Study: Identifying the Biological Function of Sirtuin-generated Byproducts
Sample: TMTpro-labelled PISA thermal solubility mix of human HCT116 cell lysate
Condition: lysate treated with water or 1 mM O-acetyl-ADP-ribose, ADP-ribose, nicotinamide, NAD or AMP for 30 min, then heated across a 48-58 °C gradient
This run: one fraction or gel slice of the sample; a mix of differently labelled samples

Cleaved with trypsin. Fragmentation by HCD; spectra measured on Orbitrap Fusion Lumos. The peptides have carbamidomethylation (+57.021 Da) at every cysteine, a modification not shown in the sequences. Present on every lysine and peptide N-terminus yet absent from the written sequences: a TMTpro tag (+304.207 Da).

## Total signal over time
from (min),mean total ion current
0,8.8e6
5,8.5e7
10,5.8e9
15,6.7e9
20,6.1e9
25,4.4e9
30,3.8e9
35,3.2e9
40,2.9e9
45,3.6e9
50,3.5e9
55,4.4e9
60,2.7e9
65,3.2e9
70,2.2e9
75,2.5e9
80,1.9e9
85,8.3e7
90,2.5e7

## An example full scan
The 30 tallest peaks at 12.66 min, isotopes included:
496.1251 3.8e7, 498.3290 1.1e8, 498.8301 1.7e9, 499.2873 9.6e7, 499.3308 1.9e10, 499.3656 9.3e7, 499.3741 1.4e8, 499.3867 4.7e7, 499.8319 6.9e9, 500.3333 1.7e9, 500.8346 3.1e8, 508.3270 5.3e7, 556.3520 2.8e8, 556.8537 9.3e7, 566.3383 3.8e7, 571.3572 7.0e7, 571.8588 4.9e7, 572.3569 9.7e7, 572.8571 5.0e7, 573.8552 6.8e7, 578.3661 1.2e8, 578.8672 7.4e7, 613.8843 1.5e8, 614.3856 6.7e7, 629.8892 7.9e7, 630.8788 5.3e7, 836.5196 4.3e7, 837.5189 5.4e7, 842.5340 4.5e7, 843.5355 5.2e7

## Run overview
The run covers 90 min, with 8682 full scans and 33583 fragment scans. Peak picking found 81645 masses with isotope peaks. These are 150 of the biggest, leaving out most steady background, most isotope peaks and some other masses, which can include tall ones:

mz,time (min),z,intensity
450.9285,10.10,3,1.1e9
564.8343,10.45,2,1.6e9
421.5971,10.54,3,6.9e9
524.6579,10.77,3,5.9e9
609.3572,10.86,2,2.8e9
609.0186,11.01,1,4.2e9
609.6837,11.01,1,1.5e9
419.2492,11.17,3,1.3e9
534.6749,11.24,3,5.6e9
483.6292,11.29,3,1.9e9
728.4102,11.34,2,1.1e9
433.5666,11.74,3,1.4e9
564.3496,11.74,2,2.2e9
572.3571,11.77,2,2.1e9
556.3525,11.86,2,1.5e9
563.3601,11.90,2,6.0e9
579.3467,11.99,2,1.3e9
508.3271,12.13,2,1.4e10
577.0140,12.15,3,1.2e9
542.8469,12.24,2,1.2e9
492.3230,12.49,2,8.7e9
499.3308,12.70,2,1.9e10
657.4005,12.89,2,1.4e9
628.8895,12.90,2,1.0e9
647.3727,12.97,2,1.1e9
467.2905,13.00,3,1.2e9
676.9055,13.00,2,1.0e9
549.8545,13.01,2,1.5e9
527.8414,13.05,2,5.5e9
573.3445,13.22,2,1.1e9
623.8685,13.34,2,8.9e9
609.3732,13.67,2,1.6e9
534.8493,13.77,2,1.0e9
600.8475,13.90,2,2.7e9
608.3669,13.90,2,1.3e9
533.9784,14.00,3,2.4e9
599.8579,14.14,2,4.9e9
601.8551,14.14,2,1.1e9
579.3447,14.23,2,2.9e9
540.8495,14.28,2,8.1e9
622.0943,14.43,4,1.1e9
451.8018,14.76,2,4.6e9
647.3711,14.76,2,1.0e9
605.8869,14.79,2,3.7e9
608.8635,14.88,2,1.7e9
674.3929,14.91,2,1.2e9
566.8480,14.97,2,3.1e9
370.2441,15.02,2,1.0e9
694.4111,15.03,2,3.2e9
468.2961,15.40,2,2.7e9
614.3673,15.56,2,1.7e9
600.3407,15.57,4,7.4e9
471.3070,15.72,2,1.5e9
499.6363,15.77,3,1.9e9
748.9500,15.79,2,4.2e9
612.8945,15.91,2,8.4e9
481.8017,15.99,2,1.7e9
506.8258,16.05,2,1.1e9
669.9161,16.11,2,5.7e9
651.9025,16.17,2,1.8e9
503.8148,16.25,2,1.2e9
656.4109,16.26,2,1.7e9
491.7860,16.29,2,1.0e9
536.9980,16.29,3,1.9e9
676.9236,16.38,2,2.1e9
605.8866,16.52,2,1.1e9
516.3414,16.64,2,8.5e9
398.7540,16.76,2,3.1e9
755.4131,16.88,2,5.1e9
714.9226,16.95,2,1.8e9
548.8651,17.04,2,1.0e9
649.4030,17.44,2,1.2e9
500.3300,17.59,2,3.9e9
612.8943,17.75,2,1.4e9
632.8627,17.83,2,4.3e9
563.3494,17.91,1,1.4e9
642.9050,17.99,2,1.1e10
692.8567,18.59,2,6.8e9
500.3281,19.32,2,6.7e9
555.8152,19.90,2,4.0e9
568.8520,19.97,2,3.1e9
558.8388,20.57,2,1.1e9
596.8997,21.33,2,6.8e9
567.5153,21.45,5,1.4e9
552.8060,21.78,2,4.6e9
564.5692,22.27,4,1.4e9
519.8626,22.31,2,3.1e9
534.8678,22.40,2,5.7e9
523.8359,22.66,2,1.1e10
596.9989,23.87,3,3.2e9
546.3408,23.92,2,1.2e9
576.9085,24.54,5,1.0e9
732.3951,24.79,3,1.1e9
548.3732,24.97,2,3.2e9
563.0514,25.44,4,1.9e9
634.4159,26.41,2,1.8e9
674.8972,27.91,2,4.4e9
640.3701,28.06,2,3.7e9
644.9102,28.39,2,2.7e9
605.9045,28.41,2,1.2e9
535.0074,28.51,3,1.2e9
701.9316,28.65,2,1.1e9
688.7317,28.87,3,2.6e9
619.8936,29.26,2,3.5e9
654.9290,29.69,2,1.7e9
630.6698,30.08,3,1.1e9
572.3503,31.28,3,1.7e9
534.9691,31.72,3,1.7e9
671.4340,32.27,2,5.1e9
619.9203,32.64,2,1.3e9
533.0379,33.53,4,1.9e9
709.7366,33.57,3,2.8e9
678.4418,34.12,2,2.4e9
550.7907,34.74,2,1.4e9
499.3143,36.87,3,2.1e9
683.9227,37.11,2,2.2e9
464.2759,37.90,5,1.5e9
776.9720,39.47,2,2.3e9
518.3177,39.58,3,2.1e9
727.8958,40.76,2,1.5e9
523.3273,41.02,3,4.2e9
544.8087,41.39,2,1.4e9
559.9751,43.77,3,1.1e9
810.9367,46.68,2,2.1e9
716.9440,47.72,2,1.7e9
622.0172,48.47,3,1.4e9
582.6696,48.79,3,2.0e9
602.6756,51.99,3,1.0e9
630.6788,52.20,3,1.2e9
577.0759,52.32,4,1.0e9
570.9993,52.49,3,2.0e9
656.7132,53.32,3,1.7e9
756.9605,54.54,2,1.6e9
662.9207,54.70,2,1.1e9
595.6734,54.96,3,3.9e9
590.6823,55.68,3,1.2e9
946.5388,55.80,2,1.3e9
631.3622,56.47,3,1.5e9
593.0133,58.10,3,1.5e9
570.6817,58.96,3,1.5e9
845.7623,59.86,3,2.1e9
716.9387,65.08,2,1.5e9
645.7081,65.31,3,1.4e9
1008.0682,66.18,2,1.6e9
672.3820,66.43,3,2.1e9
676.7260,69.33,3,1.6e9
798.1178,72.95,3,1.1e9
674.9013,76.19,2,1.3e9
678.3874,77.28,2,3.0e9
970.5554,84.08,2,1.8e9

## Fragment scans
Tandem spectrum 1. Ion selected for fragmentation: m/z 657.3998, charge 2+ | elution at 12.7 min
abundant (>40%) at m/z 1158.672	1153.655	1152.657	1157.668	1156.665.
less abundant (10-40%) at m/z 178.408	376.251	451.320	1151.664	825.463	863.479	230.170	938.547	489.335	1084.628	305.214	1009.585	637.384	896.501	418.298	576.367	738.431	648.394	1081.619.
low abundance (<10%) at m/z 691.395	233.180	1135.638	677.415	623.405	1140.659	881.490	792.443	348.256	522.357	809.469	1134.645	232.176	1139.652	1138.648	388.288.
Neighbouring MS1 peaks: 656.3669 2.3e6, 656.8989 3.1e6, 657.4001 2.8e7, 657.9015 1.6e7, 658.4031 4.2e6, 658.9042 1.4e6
Fragment annotation: tag ion (305.214); a1 (348.256); b1 (376.251); y1 (451.320); b2 (489.335); b3 (576.367); y3 (637.384); precursor-18^2 (648.394); b4 (677.415); y4 (738.431); y5 (825.463); b6 (863.479); y6 (938.547)
Candidates:
1. ALSTGEK, probability 98%

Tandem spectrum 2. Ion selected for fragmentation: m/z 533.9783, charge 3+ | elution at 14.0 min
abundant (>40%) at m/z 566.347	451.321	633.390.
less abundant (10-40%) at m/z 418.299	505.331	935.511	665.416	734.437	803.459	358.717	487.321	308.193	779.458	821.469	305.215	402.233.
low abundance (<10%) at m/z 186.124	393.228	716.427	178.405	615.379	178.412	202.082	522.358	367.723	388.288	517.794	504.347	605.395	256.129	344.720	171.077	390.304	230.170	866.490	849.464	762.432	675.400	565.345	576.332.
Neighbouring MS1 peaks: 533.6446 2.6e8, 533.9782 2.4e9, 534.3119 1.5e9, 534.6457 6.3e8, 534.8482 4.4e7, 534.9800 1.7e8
Fragment annotation: int(SN) (202.082); tag ion (305.215); a1 (390.304); b1 (418.299); y1 (451.321); b2-18 (487.321); b2 (505.331); y2 (566.347); a3 (605.395); b3-18 (615.379); b3 (633.390); y3 (665.416); b4-18 (716.427); b4 (734.437); y4-17 (762.432); y4 (779.458); b5-18 (803.459); b5 (821.469); y5-17 (849.464); y5 (866.490); b6 (935.511)
Candidates:
1. LSQTSNVDK, probability 99%

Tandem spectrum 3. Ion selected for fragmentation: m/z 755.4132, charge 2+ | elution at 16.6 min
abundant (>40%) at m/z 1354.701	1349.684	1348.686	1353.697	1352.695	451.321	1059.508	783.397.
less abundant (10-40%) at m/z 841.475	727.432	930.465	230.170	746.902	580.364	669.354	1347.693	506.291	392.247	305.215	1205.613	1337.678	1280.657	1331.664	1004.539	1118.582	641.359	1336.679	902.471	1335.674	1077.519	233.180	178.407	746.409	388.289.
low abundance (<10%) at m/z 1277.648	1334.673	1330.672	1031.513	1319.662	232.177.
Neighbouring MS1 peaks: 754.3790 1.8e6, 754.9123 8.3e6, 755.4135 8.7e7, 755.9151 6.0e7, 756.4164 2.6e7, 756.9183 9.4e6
Fragment annotation: tag ion (305.215); b1 (392.247); y1 (451.321); b2 (506.291); y2 (580.364); a3 (641.359); b3 (669.354); y3 (727.432); precursor-18^2 (746.409); precursor-17^2 (746.902); b4 (783.397); y4 (841.475); a5 (902.471); b5 (930.465); y5 (1004.539); a6 (1031.513); b6 (1059.508); y6 (1118.582)
Candidates:
1. SNYNFEK, probability 99%

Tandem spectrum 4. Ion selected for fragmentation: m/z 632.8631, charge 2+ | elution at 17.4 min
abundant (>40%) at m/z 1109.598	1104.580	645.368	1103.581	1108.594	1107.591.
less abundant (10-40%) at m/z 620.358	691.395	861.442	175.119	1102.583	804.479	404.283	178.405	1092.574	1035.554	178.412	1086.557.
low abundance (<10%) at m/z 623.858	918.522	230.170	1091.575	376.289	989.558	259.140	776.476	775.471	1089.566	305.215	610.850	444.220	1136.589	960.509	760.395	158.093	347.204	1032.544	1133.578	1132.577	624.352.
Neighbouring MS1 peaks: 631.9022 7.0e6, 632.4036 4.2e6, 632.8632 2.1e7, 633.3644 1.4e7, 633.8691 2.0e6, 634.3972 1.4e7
Fragment annotation: y1-17 (158.093); y1 (175.119); y2-17 (259.140); tag ion (305.215); y3 (347.204); a1 (376.289); b1 (404.283); y4-17 (444.220); b3 (620.358); precursor-18^2 (623.858); precursor-17^2 (624.352); y6 (645.368); b4 (691.395); y7 (760.395); b5 (804.479); y8 (861.442); b6 (918.522); b7 (989.558)
Candidates:
1. VTDALNATR, probability 99%

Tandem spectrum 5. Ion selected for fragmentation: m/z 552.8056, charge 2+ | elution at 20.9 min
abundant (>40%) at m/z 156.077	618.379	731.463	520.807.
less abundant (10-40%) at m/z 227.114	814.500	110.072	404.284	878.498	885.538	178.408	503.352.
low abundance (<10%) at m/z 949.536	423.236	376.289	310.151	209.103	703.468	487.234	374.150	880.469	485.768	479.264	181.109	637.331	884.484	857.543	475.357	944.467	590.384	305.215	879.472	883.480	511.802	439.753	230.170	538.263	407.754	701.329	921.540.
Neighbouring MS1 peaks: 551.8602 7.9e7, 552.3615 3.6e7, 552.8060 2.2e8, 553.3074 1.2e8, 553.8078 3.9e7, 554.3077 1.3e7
Fragment annotation: immonium H (110.072); y1 (156.077); y2-18 (209.103); y2 (227.114); tag ion (305.215); y3-64 (310.151); y3 (374.150); a1 (376.289); b1 (404.284); y4-64 (423.236); a2 (475.357); y4 (487.234); b2 (503.352); precursor-64^2 (520.807); y5-64 (538.263); a3 (590.384); b3 (618.379); y6-64 (637.331); y6 (701.329); a4 (703.468); b4 (731.463); b5-64 (814.500); b5 (878.498); b6-64 (885.538); a6 (921.540); b6 (949.536)
Candidates:
1. VVDLM(+15.99)AH, probability 99%

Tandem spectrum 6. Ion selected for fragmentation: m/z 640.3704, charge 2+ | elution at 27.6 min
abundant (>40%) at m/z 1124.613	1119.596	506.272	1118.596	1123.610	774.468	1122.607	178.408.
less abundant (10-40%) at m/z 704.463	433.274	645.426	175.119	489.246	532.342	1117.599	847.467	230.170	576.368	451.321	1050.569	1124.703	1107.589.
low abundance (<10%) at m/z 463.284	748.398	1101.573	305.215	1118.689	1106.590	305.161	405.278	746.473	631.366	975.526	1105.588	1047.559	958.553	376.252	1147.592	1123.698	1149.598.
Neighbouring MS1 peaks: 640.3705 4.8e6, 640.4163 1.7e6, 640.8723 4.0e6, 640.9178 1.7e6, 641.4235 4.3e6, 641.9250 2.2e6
Fragment annotation: y1 (175.119); y2-17 (305.161); tag ion (305.215); a1 (405.278); b1 (433.274); y4-17 (489.246); y4 (506.272); b2 (532.342); precursor-18^2 (631.366); b3 (645.426); a4 (746.473); y6 (748.398); b4 (774.468); y7 (847.467); b6 (958.553)
Candidates:
1. QVLEPSFR, probability 99%

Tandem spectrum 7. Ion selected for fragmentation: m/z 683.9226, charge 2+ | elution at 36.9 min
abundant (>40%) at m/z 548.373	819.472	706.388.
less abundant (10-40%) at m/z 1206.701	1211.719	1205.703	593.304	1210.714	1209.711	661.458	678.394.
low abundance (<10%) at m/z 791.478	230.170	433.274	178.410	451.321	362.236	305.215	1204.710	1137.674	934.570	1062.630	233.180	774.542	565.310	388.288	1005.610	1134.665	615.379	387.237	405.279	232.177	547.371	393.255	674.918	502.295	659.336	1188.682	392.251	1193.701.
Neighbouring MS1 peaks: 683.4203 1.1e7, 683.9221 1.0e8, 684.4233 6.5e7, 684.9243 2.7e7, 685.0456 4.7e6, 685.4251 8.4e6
Fragment annotation: tag ion (305.215); b1 (362.236); a2 (405.279); b2 (433.274); y1 (451.321); y2 (548.373); a3 (565.310); b3 (593.304); y3 (661.458); precursor-18^2 (674.918); a4 (678.394); b4 (706.388); y4 (774.542); a5 (791.478); b5 (819.472); y5 (934.570); y6 (1005.610)
Candidates:
1. GACLLPK, probability 99%

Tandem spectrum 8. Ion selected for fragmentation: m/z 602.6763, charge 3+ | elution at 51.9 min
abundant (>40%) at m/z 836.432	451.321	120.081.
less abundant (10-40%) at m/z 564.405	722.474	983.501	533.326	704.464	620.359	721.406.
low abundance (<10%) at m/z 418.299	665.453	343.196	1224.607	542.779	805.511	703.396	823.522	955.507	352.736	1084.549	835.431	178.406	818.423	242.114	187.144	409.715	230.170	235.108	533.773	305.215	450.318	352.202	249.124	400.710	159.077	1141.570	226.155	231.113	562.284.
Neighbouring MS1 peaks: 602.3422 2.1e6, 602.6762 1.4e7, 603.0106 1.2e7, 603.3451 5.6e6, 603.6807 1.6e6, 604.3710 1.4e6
Fragment annotation: immonium F (120.081); int(TG) (159.077); int(FT-18) (231.113); int(FT) (249.124); tag ion (305.215); y4-18^2 (352.736); b1 (418.299); y1 (451.321); b2 (533.326); y2 (564.405); b3 (620.359); y3 (665.453); b4-18 (703.396); y4-18 (704.464); b4 (721.406); y4 (722.474); y5-18 (805.511); b5-18 (818.423); y5 (823.522); b5 (836.432); a6 (955.507); b6 (983.501); b7 (1084.549); b8 (1141.570); b9-18 (1224.607)
Candidates:
1. LDSTDFTGTIK, probability 99%

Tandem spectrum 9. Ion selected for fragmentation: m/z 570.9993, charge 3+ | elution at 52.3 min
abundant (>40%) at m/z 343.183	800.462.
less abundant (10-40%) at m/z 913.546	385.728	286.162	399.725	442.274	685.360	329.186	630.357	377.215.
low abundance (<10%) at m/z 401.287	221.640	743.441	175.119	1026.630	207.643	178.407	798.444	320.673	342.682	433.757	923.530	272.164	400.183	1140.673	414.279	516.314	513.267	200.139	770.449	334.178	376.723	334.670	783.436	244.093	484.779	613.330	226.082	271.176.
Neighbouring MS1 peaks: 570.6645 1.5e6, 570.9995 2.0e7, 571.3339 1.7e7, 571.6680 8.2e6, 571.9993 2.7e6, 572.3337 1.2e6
Fragment annotation: y1 (175.119); b1^2 (221.640); int(EN-18) (226.082); int(EN) (244.093); y2-17 (271.176); b2^2 (286.162); b3-18^2 (334.178); b3-17^2 (334.670); b3^2 (343.183); b4^2 (399.725); int(GIND) (400.183); y3 (401.287); a1 (414.279); b1 (442.274); b6^2 (484.779); y4 (516.314); y5-17 (613.330); y5 (630.357); b3 (685.360); y6 (743.441); a4 (770.449); y7-17 (783.436); b4 (798.444); y7 (800.462); y8 (913.546); y9 (1026.630); y10 (1140.673)
Candidates:
1. HENIIGINDIIR, probability 99%

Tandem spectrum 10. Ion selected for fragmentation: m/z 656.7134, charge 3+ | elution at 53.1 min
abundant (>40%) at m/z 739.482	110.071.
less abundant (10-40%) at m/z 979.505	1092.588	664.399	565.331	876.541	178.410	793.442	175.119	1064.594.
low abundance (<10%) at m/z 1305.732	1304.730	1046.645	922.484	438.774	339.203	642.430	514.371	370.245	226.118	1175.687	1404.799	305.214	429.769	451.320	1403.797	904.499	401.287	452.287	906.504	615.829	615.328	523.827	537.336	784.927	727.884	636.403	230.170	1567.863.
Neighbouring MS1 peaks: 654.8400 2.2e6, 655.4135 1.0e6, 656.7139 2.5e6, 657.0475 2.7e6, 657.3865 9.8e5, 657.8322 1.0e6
Fragment annotation: immonium H (110.071); y1 (175.119); int(PQ) (226.118); tag ion (305.214); int(PQI) (339.203); y6^2 (370.245); y3 (401.287); y7^2 (438.774); int(PQII) (452.287); y4 (514.371); y9^2 (523.827); a2 (537.336); b2 (565.331); b8^2 (615.328); b8^2 M+1 (615.829); a3 (636.403); y5 (642.430); b3 (664.399); b10^2 (727.884); y6 (739.482); b4 (793.442); y7 (876.541); b5 (922.484); b6 (979.505); y9 (1046.645); a7 (1064.594); b7 (1092.588); y10 (1175.687); y11 (1304.730); y11 M+1 (1305.732); y12 (1403.797); y12 M+1 (1404.799)
Candidates:
1. PYVEEGLHPQIIIR, probability 99%

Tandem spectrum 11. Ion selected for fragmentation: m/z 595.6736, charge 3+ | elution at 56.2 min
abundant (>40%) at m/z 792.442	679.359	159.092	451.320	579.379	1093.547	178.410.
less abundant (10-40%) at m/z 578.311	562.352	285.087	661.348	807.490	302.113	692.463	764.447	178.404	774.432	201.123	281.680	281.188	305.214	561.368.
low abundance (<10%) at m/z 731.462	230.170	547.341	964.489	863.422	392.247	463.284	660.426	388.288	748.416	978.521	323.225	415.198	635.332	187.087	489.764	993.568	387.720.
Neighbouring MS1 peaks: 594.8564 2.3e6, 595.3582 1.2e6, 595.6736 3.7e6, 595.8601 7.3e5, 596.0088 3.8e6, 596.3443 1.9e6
Fragment annotation: immonium W (159.092); y2-17^2 (281.680); int(WD) (302.113); tag ion (305.214); b1 (392.247); int(LWD) (415.198); y1 (451.320); b2 (463.284); y2-18 (561.368); y2-17 (562.352); b3 (578.311); y2 (579.379); b4-18 (661.348); b4 (679.359); y3 (692.463); a5 (764.447); b5-18 (774.432); b5 (792.442); y4 (807.490); b6 (978.521); y5 (993.568); b7 (1093.547)
Candidates:
1. SADTLWDIQK, probability 99%

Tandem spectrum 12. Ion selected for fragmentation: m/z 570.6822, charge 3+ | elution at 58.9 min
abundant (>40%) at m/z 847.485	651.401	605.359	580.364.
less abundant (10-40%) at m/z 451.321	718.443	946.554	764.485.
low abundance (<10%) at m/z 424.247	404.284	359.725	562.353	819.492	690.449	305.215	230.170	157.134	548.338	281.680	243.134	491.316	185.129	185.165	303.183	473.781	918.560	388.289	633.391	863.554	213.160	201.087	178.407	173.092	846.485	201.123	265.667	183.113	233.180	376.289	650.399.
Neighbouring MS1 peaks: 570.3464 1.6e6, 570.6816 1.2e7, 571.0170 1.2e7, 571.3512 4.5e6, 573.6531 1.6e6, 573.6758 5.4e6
Fragment annotation: int(LA-28) (157.134); int(AE-28) (173.092); int(LA) (185.129); int(VL-28) (185.165); int(AE) (201.087); int(VL) (213.160); int(LE) (243.134); y2-18^2 (281.680); tag ion (305.215); a1 (376.289); b1 (404.284); y1 (451.321); b2 (491.316); b3 (548.338); y2-18 (562.353); y2 (580.364); b4 (605.359); y3-18 (633.391); y3 (651.401); a5 (690.449); b5 (718.443); y4 (764.485); a6 (819.492); b6 (847.485); y5 (863.554); a7 (918.560); b7 (946.554)
Candidates:
1. VSGGLEVLAEK, probability 99%

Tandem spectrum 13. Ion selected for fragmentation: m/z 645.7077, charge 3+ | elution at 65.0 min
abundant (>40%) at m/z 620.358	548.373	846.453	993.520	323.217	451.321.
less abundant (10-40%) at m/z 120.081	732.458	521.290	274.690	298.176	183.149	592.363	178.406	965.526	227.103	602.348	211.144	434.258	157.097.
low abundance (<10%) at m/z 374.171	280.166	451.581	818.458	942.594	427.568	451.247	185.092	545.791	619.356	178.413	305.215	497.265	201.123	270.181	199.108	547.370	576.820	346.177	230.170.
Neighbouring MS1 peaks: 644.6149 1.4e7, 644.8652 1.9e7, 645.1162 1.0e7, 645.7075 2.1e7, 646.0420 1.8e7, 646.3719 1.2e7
Fragment annotation: immonium F (120.081); int(SP-28) (157.097); int(PL-28) (183.149); int(SP) (185.092); int(PE-28) (199.108); int(LS) (201.123); int(PL) (211.144); int(PE) (227.103); y2^2 (274.690); int(PLS-18) (280.166); int(PLS) (298.176); tag ion (305.215); y3^2 (323.217); int(PEF) (374.171); b1 (434.258); y1 (451.321); b2 (521.290); y2 (548.373); a3 (592.363); b3-18 (602.348); b3 (620.358); y4 (732.458); a5 (818.458); b5 (846.453); y6 (942.594); a6 (965.526); b6 (993.520)
Candidates:
1. ESVPEFPLSPPK, probability 99%

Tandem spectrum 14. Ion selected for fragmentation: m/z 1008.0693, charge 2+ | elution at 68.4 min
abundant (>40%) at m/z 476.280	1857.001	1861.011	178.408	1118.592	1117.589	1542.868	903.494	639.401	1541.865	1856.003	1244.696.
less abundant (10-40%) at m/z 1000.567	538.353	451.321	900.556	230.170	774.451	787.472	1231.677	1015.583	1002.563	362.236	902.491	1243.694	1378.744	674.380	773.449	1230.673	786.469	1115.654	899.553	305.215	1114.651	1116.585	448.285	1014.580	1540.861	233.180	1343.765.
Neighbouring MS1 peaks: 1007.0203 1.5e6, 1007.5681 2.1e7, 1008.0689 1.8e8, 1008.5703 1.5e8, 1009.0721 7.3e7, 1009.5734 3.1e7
Fragment annotation: tag ion (305.215); b1 (362.236); a2 (448.285); y1 (451.321); b2 (476.280); y2 (538.353); y3 (639.401); b4 (674.380); b5 (773.449); y4 (786.469); y5 (899.553); b6 (902.491); y6 (1014.580); b8 (1116.585)
Candidates:
1. GNPTVEVDLFTSK, probability 99%

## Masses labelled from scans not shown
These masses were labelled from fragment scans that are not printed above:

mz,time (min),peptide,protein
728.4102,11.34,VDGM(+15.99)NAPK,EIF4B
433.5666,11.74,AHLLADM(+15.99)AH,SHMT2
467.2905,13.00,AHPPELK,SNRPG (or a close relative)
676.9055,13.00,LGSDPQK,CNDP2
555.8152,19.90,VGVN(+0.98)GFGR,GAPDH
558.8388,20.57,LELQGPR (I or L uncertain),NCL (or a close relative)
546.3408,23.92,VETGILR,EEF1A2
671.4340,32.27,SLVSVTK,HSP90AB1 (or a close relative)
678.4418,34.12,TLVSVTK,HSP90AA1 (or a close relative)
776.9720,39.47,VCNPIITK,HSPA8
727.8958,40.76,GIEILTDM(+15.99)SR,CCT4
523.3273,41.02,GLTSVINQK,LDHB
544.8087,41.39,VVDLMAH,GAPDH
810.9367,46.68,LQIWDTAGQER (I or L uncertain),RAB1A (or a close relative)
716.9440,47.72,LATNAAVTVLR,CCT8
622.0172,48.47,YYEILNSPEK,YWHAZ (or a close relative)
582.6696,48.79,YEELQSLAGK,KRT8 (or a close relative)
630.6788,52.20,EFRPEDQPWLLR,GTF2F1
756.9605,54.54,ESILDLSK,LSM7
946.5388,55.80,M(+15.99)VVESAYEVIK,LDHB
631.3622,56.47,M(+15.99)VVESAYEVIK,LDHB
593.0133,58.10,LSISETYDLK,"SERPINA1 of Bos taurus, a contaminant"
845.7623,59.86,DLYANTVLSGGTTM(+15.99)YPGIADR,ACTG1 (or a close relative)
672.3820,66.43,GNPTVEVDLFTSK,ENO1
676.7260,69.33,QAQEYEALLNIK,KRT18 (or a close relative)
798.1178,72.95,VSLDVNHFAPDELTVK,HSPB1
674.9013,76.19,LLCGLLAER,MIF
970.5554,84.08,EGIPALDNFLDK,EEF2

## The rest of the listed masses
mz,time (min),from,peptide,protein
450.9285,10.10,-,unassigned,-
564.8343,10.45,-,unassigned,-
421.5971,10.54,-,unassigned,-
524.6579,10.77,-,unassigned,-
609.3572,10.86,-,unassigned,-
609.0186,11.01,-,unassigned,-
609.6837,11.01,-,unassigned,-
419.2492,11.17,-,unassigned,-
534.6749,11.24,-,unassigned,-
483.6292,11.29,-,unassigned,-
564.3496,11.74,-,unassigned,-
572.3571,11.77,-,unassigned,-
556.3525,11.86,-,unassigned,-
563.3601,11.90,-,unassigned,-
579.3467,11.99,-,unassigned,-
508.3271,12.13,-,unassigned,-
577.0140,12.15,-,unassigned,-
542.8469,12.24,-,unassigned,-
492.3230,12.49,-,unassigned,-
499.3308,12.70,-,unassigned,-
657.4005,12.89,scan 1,ALSTGEK,PPIA (or a close relative)
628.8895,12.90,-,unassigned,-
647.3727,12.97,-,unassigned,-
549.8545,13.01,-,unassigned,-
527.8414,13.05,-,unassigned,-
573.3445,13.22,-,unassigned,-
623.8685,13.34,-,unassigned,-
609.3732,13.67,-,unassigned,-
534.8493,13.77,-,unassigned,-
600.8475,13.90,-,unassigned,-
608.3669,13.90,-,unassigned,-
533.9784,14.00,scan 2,LSQTSNVDK,PCNA
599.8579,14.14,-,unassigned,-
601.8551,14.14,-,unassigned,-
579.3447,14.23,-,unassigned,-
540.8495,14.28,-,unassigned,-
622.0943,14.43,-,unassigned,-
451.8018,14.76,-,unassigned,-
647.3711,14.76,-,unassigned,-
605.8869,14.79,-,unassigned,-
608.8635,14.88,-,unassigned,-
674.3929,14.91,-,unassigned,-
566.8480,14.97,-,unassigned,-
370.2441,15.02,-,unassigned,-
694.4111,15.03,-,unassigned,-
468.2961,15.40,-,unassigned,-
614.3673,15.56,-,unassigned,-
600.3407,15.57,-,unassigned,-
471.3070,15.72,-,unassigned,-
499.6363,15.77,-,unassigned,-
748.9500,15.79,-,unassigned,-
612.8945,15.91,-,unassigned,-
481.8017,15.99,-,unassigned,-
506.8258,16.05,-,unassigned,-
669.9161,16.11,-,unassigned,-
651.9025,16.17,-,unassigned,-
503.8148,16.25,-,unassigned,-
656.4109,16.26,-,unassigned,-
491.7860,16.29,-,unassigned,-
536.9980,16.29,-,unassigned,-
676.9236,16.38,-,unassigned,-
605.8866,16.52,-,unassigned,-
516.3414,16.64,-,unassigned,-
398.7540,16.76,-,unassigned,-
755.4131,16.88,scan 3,SNYNFEK,RAN
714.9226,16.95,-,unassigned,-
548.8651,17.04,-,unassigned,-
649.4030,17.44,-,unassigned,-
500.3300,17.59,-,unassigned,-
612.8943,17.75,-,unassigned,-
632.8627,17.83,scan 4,VTDALNATR,HSPD1
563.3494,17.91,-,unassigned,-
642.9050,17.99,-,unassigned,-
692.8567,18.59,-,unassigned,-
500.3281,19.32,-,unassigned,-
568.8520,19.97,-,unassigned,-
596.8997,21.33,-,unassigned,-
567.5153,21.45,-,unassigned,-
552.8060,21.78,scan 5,VVDLM(+15.99)AH,GAPDH
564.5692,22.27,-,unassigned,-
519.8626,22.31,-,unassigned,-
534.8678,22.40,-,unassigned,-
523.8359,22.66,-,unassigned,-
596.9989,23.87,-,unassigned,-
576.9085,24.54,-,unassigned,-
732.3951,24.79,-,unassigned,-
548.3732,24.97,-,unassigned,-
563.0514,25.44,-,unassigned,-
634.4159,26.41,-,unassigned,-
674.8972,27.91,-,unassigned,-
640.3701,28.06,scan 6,QVLEPSFR,EEF1G
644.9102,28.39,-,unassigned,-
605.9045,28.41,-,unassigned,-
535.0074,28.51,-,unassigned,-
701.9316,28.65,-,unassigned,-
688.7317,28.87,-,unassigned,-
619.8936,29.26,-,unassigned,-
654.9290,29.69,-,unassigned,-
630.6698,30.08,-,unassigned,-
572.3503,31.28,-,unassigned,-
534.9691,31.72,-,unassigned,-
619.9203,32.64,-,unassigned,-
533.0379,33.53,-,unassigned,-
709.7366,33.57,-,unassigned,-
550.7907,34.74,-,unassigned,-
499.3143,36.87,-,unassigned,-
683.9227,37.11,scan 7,GACLLPK,"ALB of Bos taurus, a contaminant"
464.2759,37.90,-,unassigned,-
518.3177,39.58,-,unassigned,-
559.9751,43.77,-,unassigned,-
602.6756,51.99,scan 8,LDSTDFTGTIK,TFRC
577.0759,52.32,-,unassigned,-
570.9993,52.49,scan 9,HENIIGINDIIR,MAPK1
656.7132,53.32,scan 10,PYVEEGLHPQIIIR,CCT7
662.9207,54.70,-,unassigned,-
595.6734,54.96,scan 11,SADTLWDIQK,LDHB
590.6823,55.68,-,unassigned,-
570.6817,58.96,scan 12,VSGGLEVLAEK,ANP32A (or a close relative)
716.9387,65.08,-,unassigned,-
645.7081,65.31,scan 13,ESVPEFPLSPPK,STMN1
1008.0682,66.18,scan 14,GNPTVEVDLFTSK,ENO1
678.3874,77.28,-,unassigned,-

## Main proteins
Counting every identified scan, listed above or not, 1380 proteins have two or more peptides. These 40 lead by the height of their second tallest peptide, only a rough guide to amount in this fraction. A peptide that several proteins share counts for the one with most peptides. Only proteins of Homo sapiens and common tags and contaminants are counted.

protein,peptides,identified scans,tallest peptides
"Glyceraldehyde-3-phosphate dehydrogenase (GAPDH, P04406)",20,61,4.6e9 4.0e9 3.8e8
"L-lactate dehydrogenase B chain (LDHB, P07195)",8,54,4.2e9 3.9e9 1.5e9
"14-3-3 protein zeta/delta (YWHAZ, P63104)",6,15,2.9e9 1.4e9 5.1e6
"60 kDa heat shock protein, mitochondrial (HSPD1, P10809)",11,26,4.3e9 1.3e9 2.1e7
"Peptidyl-prolyl cis-trans isomerase A (PPIA, P62937)",11,22,1.4e9 7.9e8 9.5e7
"Actin, cytoplasmic 2 (ACTG1, P63261) (or a close relative)",26,62,2.1e9 6.1e8 1.8e8
"Isoform 3 of Nucleoside diphosphate kinase B (NME2, P22392-2) (or a close relative)",7,7,6.1e8 5.8e8 1.2e7
"Acidic leucine-rich nuclear phosphoprotein 32 family member A (ANP32A, P39687)",3,9,1.5e9 5.7e8 1.1e6
"Alpha-enolase (ENO1, P06733)",25,56,2.1e9 5.4e8 3.5e8
"Heat shock protein HSP 90-beta (HSP90AB1, P08238)",41,88,5.1e9 5.0e8 2.3e8
"T-complex protein 1 subunit delta (CCT4, P50991)",8,9,1.5e9 5.0e8 2.8e8
"Ras-related protein Rab-1A (RAB1A, P62820)",6,21,2.1e9 4.8e8 4.2e6
"Elongation factor 2 (EEF2, P13639)",29,39,1.8e9 4.3e8 3.1e8
"T-complex protein 1 subunit beta (CCT2, P78371)",11,20,9.8e8 4.2e8 1.0e8
"Perilipin-3 (PLIN3, O60664)",6,11,7.1e8 4.1e8 1.5e7
"Serine hydroxymethyltransferase, mitochondrial (SHMT2, P34897)",7,19,1.4e9 3.7e8 2.2e7
"Aspartate aminotransferase, cytoplasmic (GOT1, P17174)",3,5,7.1e8 3.7e8 2.7e7
"Alpha-1-antiproteinase (SERPINA1, P34955, Bos taurus), a common contaminant",4,8,1.5e9 3.5e8 2.9e6
"Cytochrome b5 type B (CYB5B, O43169)",3,8,4.4e8 3.3e8 6.0e5
"Profilin-1 (PFN1, P07737)",10,16,1.5e9 3.2e8 5.8e6
"Endoplasmic reticulum chaperone BiP (HSPA5, P11021)",11,13,5.0e8 3.0e8 1.0e8
"26S proteasome non-ATPase regulatory subunit 13 (PSMD13, Q9UNM6)",3,4,4.3e8 3.0e8 3.3e7
"Elongation factor 1-gamma (EEF1G, P26641)",8,13,3.7e9 2.8e8 3.7e6
"Cytosolic non-specific dipeptidase (CNDP2, Q96KP4)",4,8,1.0e9 2.8e8 4.6e7
"T-complex protein 1 subunit theta (CCT8, P50990)",10,20,1.7e9 2.5e8 8.9e7
"DnaJ homolog subfamily A member 1 (DNAJA1, P31689)",4,5,6.3e8 2.5e8 3.2e6
"Heat shock protein HSP 90-alpha (HSP90AA1, P07900)",12,27,2.4e9 2.4e8 2.6e7
"Sodium/potassium-transporting ATPase subunit alpha-1 (ATP1A1, P05023)",4,6,2.5e8 2.4e8 1.2e7
"Serotransferrin (TF, Q29443, Bos taurus), a common contaminant",18,22,3.0e8 2.2e8 6.8e7
"Small ribosomal subunit protein uS5 (RPS2, P15880)",3,4,4.7e8 2.2e8 1.3e6
"Heat shock protein beta-1 (HSPB1, P04792)",8,15,1.1e9 2.1e8 7.6e7
"Tetratricopeptide repeat protein 1 (TTC1, Q99614)",3,3,7.1e8 2.1e8 2.9e5
"Transketolase (TKT, P29401)",22,43,2.7e8 2.0e8 1.6e8
"Peroxiredoxin-1 (PRDX1, Q06830)",10,27,4.3e8 2.0e8 1.8e8
"Leukotriene A-4 hydrolase (LTA4H, P09960)",8,10,2.2e8 2.0e8 8.5e7
"Phosphoglucomutase-1 (PGM1, P36871)",11,16,2.0e8 1.9e8 6.7e7
"Elongation factor Tu, mitochondrial (TUFM, P49411)",6,14,4.5e8 1.9e8 4.3e7
"Protein disulfide-isomerase A4 (PDIA4, P13667)",5,14,3.9e8 1.9e8 3.0e7
"Eukaryotic translation initiation factor 5A-1 (EIF5A, P63241)",6,8,2.5e8 1.9e8 1.9e7
"Small nuclear ribonucleoprotein G (SNRPG, P62308)",4,6,1.2e9 1.9e8 4.3e6